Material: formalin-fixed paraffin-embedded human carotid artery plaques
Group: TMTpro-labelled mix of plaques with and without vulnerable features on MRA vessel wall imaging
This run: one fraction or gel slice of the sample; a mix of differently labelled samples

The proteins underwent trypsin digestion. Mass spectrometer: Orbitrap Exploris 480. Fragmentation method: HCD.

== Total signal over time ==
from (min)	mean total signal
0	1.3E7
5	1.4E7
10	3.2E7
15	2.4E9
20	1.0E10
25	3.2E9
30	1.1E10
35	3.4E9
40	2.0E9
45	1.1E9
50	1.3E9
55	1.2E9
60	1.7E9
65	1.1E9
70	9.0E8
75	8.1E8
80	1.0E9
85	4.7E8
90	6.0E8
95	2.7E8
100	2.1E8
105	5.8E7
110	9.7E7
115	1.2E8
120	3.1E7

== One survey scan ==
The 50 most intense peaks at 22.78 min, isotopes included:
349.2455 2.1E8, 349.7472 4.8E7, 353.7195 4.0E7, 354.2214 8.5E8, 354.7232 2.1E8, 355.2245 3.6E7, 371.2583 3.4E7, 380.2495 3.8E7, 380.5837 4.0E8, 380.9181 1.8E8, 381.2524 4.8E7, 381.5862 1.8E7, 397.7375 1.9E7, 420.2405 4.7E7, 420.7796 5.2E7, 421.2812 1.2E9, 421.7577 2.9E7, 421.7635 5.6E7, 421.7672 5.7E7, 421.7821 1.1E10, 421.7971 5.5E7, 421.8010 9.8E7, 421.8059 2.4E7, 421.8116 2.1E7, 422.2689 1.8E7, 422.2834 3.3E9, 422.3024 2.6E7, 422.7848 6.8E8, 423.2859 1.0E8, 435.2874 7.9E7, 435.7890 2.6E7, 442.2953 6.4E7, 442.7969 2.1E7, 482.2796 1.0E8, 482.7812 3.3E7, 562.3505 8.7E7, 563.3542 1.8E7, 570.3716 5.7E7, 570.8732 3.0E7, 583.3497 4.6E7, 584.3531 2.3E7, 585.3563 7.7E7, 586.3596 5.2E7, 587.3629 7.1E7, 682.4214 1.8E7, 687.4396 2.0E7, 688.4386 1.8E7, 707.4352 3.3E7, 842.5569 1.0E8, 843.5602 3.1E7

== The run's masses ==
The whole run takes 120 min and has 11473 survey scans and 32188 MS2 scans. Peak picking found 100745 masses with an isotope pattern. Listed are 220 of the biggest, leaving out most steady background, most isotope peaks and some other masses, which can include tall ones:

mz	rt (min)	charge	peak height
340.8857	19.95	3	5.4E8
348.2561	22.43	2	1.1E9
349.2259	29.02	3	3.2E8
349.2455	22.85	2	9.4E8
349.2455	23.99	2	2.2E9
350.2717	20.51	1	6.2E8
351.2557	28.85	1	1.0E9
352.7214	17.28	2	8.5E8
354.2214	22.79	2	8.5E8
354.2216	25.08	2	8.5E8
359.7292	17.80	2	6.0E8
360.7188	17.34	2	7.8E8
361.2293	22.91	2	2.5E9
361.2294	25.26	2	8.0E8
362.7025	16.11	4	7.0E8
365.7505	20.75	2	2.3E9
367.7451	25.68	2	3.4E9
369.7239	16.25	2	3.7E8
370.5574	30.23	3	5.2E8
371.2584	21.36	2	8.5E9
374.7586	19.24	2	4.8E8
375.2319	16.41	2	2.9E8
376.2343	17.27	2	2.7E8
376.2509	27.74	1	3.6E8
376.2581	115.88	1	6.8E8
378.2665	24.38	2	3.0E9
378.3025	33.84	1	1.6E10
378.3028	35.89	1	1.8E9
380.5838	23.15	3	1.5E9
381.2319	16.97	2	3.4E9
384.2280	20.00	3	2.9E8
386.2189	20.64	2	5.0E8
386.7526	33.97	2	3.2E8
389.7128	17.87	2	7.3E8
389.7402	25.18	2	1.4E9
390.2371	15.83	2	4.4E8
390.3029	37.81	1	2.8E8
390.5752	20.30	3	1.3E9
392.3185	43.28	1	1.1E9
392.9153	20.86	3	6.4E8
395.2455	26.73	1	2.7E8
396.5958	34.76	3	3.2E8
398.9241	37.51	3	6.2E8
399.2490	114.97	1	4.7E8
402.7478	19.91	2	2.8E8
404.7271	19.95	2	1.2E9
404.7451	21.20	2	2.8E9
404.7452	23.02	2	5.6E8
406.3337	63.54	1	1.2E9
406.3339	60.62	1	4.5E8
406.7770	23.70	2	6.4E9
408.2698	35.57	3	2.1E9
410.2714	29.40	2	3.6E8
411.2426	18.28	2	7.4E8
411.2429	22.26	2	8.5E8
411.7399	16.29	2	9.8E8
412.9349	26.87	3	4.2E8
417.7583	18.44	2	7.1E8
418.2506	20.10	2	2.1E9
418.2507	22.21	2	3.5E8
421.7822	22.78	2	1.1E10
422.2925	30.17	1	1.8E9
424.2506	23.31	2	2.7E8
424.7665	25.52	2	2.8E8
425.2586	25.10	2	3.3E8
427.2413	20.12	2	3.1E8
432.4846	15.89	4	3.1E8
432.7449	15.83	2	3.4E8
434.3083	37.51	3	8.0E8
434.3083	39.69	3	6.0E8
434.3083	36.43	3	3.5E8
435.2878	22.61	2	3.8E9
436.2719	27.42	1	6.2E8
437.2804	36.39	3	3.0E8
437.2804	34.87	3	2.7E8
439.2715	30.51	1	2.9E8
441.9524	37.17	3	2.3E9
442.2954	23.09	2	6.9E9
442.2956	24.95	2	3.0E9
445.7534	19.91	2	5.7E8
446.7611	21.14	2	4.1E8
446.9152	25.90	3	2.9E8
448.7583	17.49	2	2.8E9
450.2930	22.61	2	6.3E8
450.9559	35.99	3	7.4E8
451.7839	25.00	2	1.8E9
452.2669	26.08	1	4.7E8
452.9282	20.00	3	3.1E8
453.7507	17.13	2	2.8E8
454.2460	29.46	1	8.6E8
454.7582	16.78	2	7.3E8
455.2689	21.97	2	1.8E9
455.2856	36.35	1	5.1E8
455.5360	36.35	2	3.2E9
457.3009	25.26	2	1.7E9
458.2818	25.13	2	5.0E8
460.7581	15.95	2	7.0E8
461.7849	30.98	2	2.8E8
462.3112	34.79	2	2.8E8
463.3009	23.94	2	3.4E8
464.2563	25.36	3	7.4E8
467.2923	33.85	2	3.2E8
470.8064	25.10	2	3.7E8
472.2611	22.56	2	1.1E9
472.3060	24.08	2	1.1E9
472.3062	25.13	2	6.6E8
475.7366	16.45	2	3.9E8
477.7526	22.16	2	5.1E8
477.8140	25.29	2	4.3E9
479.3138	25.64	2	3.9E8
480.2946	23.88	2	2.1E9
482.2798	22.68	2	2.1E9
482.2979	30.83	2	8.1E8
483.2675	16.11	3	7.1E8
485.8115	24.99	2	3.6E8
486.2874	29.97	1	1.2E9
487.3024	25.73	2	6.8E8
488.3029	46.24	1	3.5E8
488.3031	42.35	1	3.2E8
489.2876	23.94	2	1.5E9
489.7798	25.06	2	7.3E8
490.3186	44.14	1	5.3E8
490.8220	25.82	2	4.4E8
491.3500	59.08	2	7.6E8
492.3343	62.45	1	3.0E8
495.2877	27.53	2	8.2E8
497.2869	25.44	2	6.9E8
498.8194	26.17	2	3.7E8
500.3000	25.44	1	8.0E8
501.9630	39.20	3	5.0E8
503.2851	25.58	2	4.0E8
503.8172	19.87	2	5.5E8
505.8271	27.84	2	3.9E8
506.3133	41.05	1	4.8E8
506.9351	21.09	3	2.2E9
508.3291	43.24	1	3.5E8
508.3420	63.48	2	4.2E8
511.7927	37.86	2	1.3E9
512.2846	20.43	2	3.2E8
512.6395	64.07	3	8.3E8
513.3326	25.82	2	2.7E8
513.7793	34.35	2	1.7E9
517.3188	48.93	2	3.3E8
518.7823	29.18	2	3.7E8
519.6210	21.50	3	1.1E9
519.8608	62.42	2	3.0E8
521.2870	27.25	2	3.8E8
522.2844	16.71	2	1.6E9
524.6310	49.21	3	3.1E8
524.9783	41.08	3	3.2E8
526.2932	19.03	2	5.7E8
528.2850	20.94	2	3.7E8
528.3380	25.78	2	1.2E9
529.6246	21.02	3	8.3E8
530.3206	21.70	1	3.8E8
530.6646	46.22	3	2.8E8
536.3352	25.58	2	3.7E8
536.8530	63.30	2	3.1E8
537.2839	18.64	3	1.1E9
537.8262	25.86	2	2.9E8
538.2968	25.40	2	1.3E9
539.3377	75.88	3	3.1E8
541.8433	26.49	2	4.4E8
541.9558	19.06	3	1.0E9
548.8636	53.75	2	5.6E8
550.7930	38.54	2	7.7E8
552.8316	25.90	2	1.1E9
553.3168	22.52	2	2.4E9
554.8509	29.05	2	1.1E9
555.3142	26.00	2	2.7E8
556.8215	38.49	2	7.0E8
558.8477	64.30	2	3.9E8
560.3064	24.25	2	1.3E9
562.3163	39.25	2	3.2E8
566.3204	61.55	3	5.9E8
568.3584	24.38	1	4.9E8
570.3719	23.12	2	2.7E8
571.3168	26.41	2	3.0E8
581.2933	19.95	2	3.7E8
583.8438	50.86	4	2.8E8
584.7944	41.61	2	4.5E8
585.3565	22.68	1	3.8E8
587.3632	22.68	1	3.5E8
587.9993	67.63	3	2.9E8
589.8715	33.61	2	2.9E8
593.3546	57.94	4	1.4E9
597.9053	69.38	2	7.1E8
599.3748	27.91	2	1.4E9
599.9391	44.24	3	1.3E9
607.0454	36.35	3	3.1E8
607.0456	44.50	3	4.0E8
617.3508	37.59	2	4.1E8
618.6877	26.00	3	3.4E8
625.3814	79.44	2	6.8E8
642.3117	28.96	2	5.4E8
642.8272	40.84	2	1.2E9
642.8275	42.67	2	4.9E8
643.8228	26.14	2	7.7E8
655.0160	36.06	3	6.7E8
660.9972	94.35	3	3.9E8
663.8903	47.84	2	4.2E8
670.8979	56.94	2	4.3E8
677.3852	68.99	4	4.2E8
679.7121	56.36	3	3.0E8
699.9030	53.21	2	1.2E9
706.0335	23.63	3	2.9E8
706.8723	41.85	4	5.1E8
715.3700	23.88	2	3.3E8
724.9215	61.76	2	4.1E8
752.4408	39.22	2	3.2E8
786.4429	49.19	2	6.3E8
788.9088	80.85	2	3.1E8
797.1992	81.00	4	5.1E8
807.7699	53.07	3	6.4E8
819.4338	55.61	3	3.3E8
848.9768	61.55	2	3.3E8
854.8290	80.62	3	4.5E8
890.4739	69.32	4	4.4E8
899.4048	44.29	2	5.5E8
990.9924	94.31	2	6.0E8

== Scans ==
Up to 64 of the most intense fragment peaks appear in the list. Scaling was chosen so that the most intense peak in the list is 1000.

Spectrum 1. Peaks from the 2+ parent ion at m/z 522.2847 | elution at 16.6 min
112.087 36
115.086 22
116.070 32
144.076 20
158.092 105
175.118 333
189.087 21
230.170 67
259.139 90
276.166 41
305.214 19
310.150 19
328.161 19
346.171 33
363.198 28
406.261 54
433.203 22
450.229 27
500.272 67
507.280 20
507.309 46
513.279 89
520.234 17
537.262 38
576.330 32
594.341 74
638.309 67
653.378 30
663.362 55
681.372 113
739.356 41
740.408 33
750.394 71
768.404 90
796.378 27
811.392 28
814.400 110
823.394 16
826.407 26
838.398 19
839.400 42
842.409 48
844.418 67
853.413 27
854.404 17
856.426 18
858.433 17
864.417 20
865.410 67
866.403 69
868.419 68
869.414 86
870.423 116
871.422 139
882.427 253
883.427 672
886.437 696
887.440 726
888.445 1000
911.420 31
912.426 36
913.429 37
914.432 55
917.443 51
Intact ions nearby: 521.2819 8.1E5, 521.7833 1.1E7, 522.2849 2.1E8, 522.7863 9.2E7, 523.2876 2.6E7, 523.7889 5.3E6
Labelled peaks:
y1: 175.118
b4: 681.372
y1-17: 158.092
y2-17: 259.139
b5: 768.404
precursor-18^2+: 513.279
b3: 594.341
b5-18: 750.394
y6: 638.309
b4-18: 663.362
b1: 406.261
b2: 507.309
y2: 276.166
y5: 537.262
Imm-R-17: 112.087
y3-17: 346.171
a5: 740.408
b3-18: 576.330
a4: 653.378
y3: 363.198
y4: 450.229
y4-17: 433.203
tag ion: 305.214
y5-17: 520.234
Interpretation: (tmtpro)-TTSSSTR
Confidence in the match: 0.99
Alternative assignments: none

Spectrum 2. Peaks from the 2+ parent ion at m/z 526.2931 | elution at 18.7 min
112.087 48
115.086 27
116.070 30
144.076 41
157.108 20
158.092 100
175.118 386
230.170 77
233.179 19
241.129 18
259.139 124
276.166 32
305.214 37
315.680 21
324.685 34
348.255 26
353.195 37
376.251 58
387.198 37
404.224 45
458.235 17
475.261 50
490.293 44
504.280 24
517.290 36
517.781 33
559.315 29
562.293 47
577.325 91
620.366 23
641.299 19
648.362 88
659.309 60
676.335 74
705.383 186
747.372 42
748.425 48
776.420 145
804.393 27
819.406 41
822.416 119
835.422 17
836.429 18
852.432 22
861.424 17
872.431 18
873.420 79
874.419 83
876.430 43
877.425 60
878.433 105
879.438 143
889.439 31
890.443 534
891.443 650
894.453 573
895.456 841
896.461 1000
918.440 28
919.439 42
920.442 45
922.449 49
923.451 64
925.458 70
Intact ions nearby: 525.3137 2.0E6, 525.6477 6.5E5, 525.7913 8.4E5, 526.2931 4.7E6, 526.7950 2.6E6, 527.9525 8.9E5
Labelled peaks:
y1: 175.118
b5: 705.383
b6: 776.420
y2-17: 259.139
y1-17: 158.092
b3: 577.325
b4: 648.362
y7: 676.335
y7-17: 659.309
b1: 376.251
y5: 475.261
a6: 748.425
Imm-R-17: 112.087
y6: 562.293
y4: 404.224
b2: 490.293
tag ion: 305.214
y4-17: 387.198
precursor-18^2+: 517.290
precursor-17^2+: 517.781
y2: 276.166
b3-18: 559.315
a1: 348.255
a4: 620.366
y1-18: 157.108
y5-17: 458.235
Interpretation: (tmtpro)-ANSAGATR
Confidence in the match: 0.99
Alternative assignments: none

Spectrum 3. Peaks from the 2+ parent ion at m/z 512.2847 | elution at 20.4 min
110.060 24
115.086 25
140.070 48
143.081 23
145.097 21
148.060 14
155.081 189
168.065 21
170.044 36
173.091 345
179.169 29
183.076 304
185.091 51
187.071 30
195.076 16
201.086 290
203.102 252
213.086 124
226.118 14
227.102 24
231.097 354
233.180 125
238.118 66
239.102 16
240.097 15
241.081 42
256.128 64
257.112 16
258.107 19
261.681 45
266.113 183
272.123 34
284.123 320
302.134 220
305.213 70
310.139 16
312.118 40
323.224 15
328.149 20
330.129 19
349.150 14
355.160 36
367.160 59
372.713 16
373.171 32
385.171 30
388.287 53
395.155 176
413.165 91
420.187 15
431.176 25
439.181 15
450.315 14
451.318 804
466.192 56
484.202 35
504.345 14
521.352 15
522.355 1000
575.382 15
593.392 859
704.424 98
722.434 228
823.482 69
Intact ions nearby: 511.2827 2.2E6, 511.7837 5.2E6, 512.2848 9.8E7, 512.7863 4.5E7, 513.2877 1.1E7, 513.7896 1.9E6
Labelled peaks:
y2: 522.355
y3: 593.392
y1: 451.318
TE internal: 231.097
a2: 173.091
b3-18: 284.123
b2-18: 183.076
b2: 201.086
TE-28 internal: 203.102
y4: 722.434
b3: 302.134
TE-18 internal: 213.086
y4-18: 704.424
b4-18: 413.165
tag ion: 305.213
y5: 823.482
b5-18: 484.202
EAA internal: 272.123
ATEA internal: 373.171
b4: 431.176
AA-28 internal: 115.086
AA internal: 143.081
y3-18: 575.382
y2-18: 504.345
Interpretation: EATEAAK(tmtpro)
Confidence in the match: 0.99
Alternative assignments: none

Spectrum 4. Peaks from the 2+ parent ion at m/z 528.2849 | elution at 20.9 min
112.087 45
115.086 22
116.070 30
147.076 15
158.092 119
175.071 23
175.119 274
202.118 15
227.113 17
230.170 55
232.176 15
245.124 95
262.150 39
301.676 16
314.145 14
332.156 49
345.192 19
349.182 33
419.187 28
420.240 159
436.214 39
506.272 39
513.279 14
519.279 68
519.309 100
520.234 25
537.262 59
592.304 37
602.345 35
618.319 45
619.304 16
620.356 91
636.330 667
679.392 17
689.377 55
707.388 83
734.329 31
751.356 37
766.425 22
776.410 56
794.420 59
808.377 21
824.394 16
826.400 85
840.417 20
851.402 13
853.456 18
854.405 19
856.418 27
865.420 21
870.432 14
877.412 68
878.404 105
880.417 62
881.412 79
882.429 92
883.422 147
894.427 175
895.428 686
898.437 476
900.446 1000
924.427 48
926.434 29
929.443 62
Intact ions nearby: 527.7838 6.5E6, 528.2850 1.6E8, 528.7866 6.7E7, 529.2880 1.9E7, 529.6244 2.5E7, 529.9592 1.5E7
Labelled peaks:
y6: 636.330
y1: 175.119
b1: 420.240
y1-17: 158.092
b2: 519.309
y2-17: 245.124
b3: 620.356
b4: 707.388
precursor-18^2+: 519.279
b5: 794.420
y5: 537.262
b5-18: 776.410
b4-18: 689.377
y3-17: 332.156
Imm-R-17: 112.087
y6-18: 618.319
y2: 262.150
y4: 436.214
b3-18: 602.345
y3: 349.182
y4-17: 419.187
y5-17: 520.234
a5: 766.425
a4: 679.392
y6-17: 619.304
Interpretation: (tmtpro)-DVTSSSR
Confidence in the match: 0.99
Alternative assignments: none

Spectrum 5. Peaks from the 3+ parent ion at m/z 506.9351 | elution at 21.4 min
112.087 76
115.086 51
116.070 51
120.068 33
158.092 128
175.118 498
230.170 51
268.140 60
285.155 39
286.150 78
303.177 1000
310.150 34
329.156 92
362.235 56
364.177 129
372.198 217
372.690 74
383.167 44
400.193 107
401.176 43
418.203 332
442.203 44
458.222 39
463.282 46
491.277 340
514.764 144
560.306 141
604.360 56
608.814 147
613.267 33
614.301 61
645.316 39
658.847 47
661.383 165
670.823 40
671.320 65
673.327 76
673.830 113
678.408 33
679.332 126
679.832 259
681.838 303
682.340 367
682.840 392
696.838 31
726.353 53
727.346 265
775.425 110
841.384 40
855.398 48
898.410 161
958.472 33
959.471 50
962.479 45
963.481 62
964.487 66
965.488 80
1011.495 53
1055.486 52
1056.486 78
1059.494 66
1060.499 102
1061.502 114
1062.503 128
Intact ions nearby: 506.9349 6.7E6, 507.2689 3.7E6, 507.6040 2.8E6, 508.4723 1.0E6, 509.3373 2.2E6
Labelled peaks:
y3: 303.177
y1: 175.118
b2: 491.277
y4: 418.203
y7-17: 727.346
b4: 661.383
y9-17: 898.410
b9^2+: 608.814
y10^2+: 514.764
y7-17^2+: 364.177
y1-17: 158.092
b5: 775.425
y4-18: 400.193
GRD internal: 329.156
y3-17: 286.150
Imm-R-17: 112.087
y7^2+: 372.690
y6-17: 614.301
b3: 604.360
b1: 362.235
y10-17: 1011.495
a2: 463.282
P(ox)GRD internal: 442.203
y4-17: 401.176
y8-17: 841.384
IGN internal: 285.155
y9^2+: 458.222
Interpretation: (tmtpro)-GEIGNP(ox)GRDGAR
Confidence in the match: 0.75
Alternative assignments: none

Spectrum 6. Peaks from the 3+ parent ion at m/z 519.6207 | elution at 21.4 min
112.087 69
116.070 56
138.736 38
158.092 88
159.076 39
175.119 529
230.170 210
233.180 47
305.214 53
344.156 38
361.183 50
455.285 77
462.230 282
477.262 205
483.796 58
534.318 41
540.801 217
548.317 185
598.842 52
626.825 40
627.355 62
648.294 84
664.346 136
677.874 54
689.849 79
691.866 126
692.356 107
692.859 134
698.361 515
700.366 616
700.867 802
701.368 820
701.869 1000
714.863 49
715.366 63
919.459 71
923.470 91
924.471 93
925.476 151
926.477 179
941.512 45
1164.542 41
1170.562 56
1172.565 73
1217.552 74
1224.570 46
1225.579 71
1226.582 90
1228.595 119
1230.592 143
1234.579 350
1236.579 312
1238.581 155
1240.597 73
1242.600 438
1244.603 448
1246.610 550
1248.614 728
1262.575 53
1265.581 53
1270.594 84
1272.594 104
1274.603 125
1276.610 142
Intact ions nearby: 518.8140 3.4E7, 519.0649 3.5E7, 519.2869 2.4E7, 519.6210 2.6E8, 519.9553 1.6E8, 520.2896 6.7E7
Labelled peaks:
y1: 175.119
y4: 462.230
y7^2+: 540.801
b2: 477.262
b5^2+: 548.317
b8^2+: 691.866
y1-17: 158.092
y6: 648.294
b3^2+: 455.285
Imm-R-17: 112.087
b7^2+: 627.355
b4^2+: 483.796
tag ion: 305.214
b6^2+: 598.842
y3: 361.183
y3-17: 344.156
Interpretation: (tmtpro)-GDK(tmtpro)GETGER
Confidence in the match: 0.99
Alternative assignments: none

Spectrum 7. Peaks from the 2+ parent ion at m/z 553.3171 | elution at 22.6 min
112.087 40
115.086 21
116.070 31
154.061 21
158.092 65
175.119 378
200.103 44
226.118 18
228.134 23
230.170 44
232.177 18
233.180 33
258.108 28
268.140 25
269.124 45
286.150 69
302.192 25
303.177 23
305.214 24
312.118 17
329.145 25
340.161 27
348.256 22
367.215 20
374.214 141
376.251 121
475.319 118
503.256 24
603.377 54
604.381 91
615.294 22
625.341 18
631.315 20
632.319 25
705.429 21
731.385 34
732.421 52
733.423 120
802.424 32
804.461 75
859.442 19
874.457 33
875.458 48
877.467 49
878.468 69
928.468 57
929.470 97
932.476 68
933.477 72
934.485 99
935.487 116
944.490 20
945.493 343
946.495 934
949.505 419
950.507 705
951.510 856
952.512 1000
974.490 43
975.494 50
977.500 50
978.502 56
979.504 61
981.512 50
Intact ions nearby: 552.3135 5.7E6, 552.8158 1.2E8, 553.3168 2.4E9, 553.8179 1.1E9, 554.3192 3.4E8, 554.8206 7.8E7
Labelled peaks:
y1: 175.119
y3: 374.214
b1: 376.251
b2: 475.319
y2-17: 286.150
y1-17: 158.092
b3: 603.377
b4: 732.421
Imm-R-17: 112.087
tag ion: 305.214
y4: 503.256
y2: 303.177
a1: 348.256
y5: 631.315
Interpretation: (tmtpro)-AVQEAQR
Confidence in the match: 0.90
Alternative assignments: none

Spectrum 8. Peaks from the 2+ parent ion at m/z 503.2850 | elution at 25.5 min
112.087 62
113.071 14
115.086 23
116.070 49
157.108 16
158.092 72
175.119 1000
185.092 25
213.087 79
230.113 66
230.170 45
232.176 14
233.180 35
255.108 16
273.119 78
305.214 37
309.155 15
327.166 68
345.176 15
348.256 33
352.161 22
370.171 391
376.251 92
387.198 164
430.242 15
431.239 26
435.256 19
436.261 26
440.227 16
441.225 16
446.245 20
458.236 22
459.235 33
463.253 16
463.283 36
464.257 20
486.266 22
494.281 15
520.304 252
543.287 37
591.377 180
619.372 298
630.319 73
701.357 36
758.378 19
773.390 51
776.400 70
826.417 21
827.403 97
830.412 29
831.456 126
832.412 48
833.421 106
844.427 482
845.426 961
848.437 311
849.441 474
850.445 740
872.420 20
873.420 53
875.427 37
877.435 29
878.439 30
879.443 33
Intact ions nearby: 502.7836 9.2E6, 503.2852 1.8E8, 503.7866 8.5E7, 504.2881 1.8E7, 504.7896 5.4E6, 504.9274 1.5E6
Labelled peaks:
y1: 175.119
y3-17: 370.171
b4: 619.372
b3: 520.304
a4: 591.377
y3: 387.198
b6: 831.456
b1: 376.251
y2-17: 273.119
y6: 630.319
y1-17: 158.092
Imm-R-17: 112.087
y5: 543.287
tag ion: 305.214
b2: 463.283
a1: 348.256
y4: 486.266
y1-18: 157.108
precursor-18^2+: 494.281
Interpretation: (tmtpro)-ASGVPDR
Confidence in the match: 0.99
Alternative assignments: none

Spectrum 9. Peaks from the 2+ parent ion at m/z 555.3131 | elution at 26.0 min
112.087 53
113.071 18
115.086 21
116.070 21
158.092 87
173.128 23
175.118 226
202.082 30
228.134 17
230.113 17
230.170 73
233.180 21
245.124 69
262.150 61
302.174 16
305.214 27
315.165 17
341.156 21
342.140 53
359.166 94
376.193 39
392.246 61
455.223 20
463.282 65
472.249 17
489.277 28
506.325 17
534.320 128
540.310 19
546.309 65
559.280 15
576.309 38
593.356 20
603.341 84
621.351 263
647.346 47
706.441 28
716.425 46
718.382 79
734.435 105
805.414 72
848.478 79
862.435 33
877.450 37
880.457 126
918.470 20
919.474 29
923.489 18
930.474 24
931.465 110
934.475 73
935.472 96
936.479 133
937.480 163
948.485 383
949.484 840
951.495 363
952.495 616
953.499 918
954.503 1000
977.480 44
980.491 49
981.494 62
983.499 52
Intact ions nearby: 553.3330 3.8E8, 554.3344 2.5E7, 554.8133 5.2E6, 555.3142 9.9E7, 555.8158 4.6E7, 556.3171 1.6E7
Labelled peaks:
b4: 621.351
y1: 175.118
b3: 534.320
b5: 734.435
y3-17: 359.166
y1-17: 158.092
b4-18: 603.341
b6: 848.478
y7: 718.382
y2-17: 245.124
b2: 463.282
precursor-18^2+: 546.309
y2: 262.150
b1: 392.246
Imm-R-17: 112.087
y6: 647.346
b5-18: 716.425
y3: 376.193
y5: 576.309
y4: 489.277
a5: 706.441
tag ion: 305.214
a4: 593.356
y4-17: 472.249
AAS internal: 230.113
SLN internal: 315.165
a3: 506.325
y5-17: 559.280
Interpretation: (tmtpro)-SAASLNSR
Confidence in the match: 0.99
Alternative assignments: none

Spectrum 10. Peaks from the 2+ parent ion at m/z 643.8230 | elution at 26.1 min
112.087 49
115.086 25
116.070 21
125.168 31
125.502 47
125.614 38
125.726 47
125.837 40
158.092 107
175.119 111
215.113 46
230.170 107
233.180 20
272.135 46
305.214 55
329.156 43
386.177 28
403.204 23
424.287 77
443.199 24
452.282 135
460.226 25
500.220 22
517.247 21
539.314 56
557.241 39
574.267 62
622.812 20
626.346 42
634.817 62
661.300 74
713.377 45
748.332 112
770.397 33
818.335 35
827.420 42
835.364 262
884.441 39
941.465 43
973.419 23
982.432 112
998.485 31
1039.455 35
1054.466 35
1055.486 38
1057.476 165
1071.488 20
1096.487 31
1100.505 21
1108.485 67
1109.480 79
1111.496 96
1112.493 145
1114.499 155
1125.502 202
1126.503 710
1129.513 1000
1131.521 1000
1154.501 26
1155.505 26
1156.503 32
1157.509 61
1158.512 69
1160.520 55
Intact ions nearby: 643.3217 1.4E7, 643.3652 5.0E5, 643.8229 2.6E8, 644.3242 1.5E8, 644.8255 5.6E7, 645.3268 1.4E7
Labelled peaks:
y11: 835.364
b1: 452.282
y10: 748.332
y1: 175.119
y1-17: 158.092
a1: 424.287
y9: 661.300
precursor-18^2+: 634.817
y8: 574.267
b2: 539.314
tag ion: 305.214
Imm-R-17: 112.087
y3-17: 272.135
y2-17: 215.113
b4: 713.377
y4-17: 329.156
b8: 941.465
b3: 626.346
b6: 827.420
y8-17: 557.241
b7: 884.441
y11-17: 818.335
b5: 770.397
b9: 998.485
y5-17: 386.177
y6: 460.226
y6-17: 443.199
y5: 403.204
y7-17: 500.220
y7: 517.247
Interpretation: (tmtpro)-FSSSGGGGGGGR
Confidence in the match: 0.99
Alternative assignments: none

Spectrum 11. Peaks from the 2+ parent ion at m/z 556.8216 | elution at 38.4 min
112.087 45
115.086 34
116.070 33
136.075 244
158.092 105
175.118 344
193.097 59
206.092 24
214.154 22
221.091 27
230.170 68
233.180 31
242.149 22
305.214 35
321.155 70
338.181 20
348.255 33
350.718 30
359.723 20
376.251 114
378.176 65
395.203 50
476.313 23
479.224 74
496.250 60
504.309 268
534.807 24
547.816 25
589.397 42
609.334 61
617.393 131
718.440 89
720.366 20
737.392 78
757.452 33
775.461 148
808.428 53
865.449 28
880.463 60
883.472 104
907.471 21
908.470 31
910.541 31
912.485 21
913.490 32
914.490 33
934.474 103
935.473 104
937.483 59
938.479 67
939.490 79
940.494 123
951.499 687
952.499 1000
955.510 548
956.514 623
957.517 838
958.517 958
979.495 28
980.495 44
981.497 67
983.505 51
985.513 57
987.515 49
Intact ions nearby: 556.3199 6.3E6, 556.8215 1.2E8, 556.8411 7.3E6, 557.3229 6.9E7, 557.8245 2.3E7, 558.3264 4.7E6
Labelled peaks:
y1: 175.118
b2: 504.309
Imm-Y: 136.075
b5: 775.461
b3: 617.393
b1: 376.251
y1-17: 158.092
b4: 718.440
y6: 737.392
y4-17: 479.224
y2-17: 321.155
y3-17: 378.176
y5: 609.334
y4: 496.250
y3: 395.203
Imm-R-17: 112.087
a3: 589.397
tag ion: 305.214
a1: 348.255
b5-18: 757.452
precursor-18^2+: 547.816
a2: 476.313
y6-17: 720.366
y2: 338.181
Interpretation: (tmtpro)-AQITGYR
Confidence in the match: 0.99
Alternative assignments: none

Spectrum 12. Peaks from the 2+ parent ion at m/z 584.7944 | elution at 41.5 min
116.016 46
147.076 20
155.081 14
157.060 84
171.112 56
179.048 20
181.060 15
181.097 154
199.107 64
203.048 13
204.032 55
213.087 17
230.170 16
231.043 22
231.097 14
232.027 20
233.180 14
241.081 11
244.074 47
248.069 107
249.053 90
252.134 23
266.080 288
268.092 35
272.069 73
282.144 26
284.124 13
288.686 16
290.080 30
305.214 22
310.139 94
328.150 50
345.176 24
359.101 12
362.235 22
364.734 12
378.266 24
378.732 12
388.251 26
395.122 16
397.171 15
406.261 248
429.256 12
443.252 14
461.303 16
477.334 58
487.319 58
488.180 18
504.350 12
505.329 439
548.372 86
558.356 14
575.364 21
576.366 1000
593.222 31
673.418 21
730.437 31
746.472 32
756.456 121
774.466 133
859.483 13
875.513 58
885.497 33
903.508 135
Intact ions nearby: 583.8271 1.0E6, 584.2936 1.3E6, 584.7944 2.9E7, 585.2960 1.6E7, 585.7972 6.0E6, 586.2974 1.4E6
Labelled peaks:
b3: 576.366
b2: 505.329
y2: 266.080
b1: 406.261
PT-18 internal: 181.097
b6: 903.508
b5: 774.466
b5-18: 756.456
y2-18: 248.069
PTE-18 internal: 310.139
a3: 548.372
EC(cam)-18 internal: 272.069
PT internal: 199.107
a6: 875.513
b2-18: 487.319
a2: 477.334
VA internal: 171.112
PTE internal: 328.150
b6-18: 885.497
a5: 746.472
y5: 593.222
EC(cam) internal: 290.080
a1: 378.266
tag ion: 305.214
b4: 673.418
PTEC(cam) internal: 488.180
TE-18 internal: 213.087
y3: 395.122
b3-18: 558.356
TE internal: 231.097
Interpretation: (tmtpro)-TVAPTEC(cam)S
Confidence in the match: 0.99
Alternative assignments: none

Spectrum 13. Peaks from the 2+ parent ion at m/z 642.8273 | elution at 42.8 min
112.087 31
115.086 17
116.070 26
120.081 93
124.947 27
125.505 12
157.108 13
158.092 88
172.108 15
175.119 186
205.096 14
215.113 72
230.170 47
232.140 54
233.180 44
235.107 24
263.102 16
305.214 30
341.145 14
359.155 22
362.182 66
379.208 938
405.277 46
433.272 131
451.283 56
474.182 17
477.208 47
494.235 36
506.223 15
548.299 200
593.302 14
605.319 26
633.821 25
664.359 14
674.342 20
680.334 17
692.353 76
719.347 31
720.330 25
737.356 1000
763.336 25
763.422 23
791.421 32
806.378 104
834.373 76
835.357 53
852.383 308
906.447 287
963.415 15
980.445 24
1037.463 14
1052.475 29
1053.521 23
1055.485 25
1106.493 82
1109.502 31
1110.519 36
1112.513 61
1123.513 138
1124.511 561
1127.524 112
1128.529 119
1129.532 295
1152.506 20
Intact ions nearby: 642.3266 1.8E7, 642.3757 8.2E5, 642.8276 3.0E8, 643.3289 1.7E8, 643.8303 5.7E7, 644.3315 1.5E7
Labelled peaks:
y7: 737.356
y3: 379.208
y8: 852.383
b6: 906.447
b2: 548.299
y1: 175.119
b1: 433.272
Imm-F: 120.081
y1-17: 158.092
y8-18: 834.373
b4: 692.353
y2-17: 215.113
y3-17: 362.182
y2: 232.140
y8-17: 835.357
y4-17: 477.208
a1: 405.277
y4: 494.235
b5: 791.421
y7-18: 719.347
Imm-R-17: 112.087
tag ion: 305.214
b3: 605.319
y7-17: 720.330
precursor-18^2+: 633.821
DF-28 internal: 235.107
b7: 1053.521
a5: 763.422
DGSV internal: 359.155
b4-18: 674.342
y6: 680.334
DF internal: 263.102
y5: 593.302
a4: 664.359
FG internal: 205.096
y1-18: 157.108
Interpretation: (tmtpro)-QDGSVDFGR
Confidence in the match: 0.99
Alternative assignments: none

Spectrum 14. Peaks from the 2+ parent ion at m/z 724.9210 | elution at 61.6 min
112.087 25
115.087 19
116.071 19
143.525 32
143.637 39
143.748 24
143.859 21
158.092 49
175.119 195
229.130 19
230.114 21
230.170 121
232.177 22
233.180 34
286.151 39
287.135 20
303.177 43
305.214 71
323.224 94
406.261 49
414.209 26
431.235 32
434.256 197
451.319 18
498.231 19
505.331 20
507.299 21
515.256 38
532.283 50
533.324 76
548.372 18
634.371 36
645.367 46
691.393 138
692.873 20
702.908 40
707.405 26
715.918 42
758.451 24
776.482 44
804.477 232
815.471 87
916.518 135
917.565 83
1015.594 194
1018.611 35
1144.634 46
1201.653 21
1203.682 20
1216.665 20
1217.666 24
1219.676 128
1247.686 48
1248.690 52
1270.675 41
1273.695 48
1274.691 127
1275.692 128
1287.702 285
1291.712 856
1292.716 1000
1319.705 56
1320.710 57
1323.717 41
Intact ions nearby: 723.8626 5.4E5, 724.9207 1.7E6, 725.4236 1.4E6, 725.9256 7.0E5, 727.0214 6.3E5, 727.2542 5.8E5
Labelled peaks:
b5: 804.477
b1: 434.256
y1: 175.119
y10: 1015.594
b4: 691.393
y9: 916.518
y8: 815.471
b6: 917.565
b2: 533.324
tag ion: 305.214
y5: 532.283
y1-17: 158.092
a1: 406.261
y6: 645.367
a5: 776.482
y3: 303.177
precursor-18^2+: 715.918
y3-17: 286.151
y5-17: 515.256
b3: 634.371
b7: 1018.611
y4: 431.235
y4-17: 414.209
Imm-R-17: 112.087
y7: 758.451
TQG internal: 287.135
a2: 505.331
b9: 1203.682
y2-17: 229.130
Interpretation: (tmtpro)-EVTGIITQGAR
Confidence in the match: 0.99
Alternative assignments: none

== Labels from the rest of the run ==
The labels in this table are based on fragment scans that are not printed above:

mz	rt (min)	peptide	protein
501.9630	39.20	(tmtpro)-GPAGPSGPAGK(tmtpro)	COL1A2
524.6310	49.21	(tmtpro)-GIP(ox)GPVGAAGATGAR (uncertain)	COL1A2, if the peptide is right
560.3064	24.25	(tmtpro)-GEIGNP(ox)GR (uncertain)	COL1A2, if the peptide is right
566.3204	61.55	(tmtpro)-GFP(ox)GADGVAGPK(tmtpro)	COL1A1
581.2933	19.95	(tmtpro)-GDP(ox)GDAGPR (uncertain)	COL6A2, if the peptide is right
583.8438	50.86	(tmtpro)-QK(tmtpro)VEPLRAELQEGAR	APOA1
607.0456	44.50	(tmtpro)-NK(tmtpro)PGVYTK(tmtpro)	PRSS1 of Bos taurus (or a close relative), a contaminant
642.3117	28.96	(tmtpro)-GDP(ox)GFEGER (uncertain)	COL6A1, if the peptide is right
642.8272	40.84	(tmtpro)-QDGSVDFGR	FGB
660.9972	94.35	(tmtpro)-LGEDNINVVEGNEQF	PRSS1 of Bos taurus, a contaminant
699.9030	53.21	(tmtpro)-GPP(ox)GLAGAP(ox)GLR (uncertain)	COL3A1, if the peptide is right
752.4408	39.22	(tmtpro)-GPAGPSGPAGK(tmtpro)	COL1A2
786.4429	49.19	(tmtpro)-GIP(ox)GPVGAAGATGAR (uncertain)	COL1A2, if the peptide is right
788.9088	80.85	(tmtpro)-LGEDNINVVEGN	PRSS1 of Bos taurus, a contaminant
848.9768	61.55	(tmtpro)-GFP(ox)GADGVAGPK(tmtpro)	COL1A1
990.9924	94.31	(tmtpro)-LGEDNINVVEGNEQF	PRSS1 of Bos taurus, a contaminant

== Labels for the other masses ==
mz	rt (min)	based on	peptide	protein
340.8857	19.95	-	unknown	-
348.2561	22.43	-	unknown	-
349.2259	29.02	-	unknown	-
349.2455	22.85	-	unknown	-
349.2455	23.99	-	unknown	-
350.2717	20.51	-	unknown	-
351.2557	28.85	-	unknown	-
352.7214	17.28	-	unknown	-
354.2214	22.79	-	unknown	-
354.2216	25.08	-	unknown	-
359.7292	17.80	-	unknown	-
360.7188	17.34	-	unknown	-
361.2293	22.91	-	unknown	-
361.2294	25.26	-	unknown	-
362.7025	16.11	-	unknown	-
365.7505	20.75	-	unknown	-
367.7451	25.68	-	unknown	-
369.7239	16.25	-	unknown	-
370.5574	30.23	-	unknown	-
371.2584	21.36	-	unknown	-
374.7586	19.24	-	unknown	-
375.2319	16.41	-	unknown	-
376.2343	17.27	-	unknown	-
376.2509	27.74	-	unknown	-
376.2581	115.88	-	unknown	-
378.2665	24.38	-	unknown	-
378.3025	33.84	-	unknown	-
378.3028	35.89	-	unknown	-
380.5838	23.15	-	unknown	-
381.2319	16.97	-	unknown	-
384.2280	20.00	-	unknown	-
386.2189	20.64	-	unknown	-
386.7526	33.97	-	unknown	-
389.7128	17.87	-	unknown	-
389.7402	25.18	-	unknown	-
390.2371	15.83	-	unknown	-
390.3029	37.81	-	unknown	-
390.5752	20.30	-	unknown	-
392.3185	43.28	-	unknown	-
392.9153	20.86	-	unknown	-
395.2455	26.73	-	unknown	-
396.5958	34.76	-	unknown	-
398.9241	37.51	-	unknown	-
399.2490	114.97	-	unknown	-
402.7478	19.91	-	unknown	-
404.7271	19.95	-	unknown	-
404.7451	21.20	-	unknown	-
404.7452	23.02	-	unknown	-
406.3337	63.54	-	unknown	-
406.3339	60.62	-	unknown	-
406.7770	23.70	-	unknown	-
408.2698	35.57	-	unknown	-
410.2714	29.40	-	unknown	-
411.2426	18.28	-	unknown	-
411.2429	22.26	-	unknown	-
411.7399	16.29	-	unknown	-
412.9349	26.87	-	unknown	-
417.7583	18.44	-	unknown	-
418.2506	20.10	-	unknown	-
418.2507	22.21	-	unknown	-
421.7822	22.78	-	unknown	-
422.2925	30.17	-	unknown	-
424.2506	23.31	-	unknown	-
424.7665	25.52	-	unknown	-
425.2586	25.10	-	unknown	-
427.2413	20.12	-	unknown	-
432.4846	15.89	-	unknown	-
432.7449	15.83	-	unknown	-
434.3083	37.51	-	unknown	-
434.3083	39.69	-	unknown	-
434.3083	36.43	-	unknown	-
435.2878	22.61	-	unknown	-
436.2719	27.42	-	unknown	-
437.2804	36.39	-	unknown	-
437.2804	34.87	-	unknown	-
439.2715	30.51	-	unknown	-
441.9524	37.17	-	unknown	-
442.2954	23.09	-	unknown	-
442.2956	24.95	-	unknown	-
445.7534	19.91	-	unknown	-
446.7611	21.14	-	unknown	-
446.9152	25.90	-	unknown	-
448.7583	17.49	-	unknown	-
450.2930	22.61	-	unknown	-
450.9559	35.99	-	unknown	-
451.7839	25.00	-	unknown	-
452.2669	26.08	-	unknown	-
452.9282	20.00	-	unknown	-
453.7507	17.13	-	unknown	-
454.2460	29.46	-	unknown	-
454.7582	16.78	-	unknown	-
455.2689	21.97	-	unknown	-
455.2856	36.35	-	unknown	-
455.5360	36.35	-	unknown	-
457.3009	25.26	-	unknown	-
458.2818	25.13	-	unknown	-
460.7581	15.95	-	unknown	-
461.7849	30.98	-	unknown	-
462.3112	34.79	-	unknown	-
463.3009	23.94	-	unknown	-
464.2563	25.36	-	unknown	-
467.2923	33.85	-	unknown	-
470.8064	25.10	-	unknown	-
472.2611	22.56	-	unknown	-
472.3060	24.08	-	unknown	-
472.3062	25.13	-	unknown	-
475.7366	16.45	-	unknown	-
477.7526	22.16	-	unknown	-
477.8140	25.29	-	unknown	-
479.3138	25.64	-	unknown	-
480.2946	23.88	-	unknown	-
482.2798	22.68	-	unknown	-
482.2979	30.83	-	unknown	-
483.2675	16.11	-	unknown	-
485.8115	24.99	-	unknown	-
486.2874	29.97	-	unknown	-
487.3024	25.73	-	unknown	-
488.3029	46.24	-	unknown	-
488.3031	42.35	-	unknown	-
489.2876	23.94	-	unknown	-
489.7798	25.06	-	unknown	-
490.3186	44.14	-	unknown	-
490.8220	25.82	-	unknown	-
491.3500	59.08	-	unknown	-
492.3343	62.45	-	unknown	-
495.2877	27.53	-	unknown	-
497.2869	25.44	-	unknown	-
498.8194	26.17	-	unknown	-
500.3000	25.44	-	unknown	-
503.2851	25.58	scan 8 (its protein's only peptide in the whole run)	(tmtpro)-ASGVPDR	IGKV2D-28 (or a close relative) (rests on one peptide)
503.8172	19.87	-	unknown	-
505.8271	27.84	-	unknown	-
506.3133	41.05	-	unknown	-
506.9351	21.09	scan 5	(tmtpro)-GEIGNP(ox)GRDGAR (uncertain)	COL1A2, if the peptide is right
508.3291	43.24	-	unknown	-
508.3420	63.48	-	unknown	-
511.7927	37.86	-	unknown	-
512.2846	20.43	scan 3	EATEAAK(tmtpro)	AHSG
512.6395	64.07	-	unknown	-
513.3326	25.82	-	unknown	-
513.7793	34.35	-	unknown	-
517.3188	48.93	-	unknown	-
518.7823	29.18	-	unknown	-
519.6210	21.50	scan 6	(tmtpro)-GDK(tmtpro)GETGER	COL3A1
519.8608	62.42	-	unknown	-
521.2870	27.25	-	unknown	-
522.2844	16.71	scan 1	(tmtpro)-TTSSSTR	KRT1 (or a close relative), a contaminant
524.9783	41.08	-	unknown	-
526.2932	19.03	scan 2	(tmtpro)-ANSAGATR	GSN
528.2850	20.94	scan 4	(tmtpro)-DVTSSSR	KRT14 (or a close relative), a contaminant
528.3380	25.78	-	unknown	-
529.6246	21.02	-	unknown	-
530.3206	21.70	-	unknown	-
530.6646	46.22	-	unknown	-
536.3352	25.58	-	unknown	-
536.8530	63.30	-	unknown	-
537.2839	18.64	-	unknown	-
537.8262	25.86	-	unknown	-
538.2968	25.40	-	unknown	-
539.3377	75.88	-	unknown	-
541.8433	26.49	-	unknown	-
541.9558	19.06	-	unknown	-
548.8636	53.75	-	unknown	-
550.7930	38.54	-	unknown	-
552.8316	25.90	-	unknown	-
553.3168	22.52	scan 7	(tmtpro)-AVQEAQR	COL6A1
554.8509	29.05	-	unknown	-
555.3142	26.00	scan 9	(tmtpro)-SAASLNSR	PRSS1 of Bos taurus, a contaminant
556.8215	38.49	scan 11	(tmtpro)-AQITGYR	FN1
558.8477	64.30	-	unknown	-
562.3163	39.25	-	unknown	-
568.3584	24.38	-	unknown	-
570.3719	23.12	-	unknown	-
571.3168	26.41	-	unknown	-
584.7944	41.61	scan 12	(tmtpro)-TVAPTEC(cam)S	IGLC2 (or a close relative)
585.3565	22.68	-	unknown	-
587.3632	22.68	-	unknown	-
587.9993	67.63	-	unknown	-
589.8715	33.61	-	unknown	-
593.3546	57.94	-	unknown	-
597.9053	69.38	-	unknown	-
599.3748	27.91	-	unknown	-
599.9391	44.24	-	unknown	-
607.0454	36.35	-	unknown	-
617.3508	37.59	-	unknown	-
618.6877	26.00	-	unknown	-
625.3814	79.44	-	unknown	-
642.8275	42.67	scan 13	(tmtpro)-QDGSVDFGR	FGB
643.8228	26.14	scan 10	(tmtpro)-FSSSGGGGGGGR	KRT9 (or a close relative), a contaminant
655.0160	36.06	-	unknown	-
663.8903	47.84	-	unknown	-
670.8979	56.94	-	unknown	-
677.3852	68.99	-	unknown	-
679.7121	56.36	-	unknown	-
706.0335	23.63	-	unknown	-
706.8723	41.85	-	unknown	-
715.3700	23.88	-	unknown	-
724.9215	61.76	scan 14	(tmtpro)-EVTGIITQGAR	MFGE8
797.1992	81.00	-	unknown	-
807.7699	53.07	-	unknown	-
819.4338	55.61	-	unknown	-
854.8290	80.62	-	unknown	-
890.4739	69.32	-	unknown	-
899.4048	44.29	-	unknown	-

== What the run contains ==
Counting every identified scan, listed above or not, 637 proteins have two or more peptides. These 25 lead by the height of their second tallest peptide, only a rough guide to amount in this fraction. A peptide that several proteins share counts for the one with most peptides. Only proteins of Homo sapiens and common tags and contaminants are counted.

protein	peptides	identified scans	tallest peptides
Collagen alpha-2(I) chain (COL1A2, P08123)	26	41	2.2E9 1.3E9 5.0E8
Collagen alpha-1(III) chain (COL3A1, P02461)	22	51	1.2E9 1.1E9 1.3E8
Collagen alpha-1(VI) chain (COL6A1, P12109)	17	21	2.4E9 5.4E8 6.5E7
Serine protease 1 (PRSS1, P00760, Bos taurus), a common contaminant	20	78	6.0E8 4.0E8 3.1E8
Albumin (ALB, P02768)	55	84	5.0E8 2.1E8 1.2E8
Fibronectin (FN1, P02751)	50	81	7.0E8 2.0E8 3.4E7
Keratin, type II cytoskeletal 1 (KRT1, P04264), a common contaminant	46	56	1.6E9 1.9E8 1.2E8
Fibrinogen beta chain (FGB, P02675)	25	44	1.2E9 1.9E8 4.5E7
14-3-3 protein zeta/delta (YWHAZ, P63104)	8	11	2.3E8 1.9E8 4.2E7
Alpha-2-HS-glycoprotein (AHSG, P02765)	7	17	3.2E8 1.8E8 5.9E6
Collagen alpha-3(VI) chain (COL6A3, P12111)	63	81	1.8E8 1.6E8 1.0E8
Collagen alpha-1(I) chain (COL1A1, P02452)	33	61	3.3E8 1.5E8 1.1E8
Collagen alpha-2(VI) chain (COL6A2, P12110)	9	13	3.7E8 1.4E8 2.0E7
Tropomyosin beta chain (TPM2, P07951)	36	47	1.3E8 1.3E8 8.5E7
Apolipoprotein A-I (APOA1, P02647)	21	31	2.8E8 1.3E8 8.7E7
Basement membrane-specific heparan sulfate proteoglycan core protein (HSPG2, P98160)	43	52	2.4E8 1.1E8 2.5E7
Apolipoprotein B-100 (APOB, P04114)	75	87	1.0E8 9.8E7 8.3E7
Complement C3 (C3, P01024)	43	59	6.0E8 9.3E7 3.0E7
Vimentin (VIM, P08670)	44	71	2.1E8 9.0E7 7.5E7
Gelsolin (GSN, P06396)	21	28	5.7E8 9.0E7 7.3E7
Apolipoprotein E (APOE, P02649)	15	27	9.7E7 7.6E7 4.3E7
Caldesmon (CALD1, Q05682)	14	22	9.7E7 7.6E7 5.2E7
Fibrinogen alpha chain (FGA, P02671)	42	62	2.5E8 7.5E7 3.5E7
Fibrinogen gamma chain (FGG, P02679)	17	28	1.1E8 7.3E7 6.5E7
Myosin-10 (MYH10, P35580)	48	62	1.2E8 7.2E7 5.6E7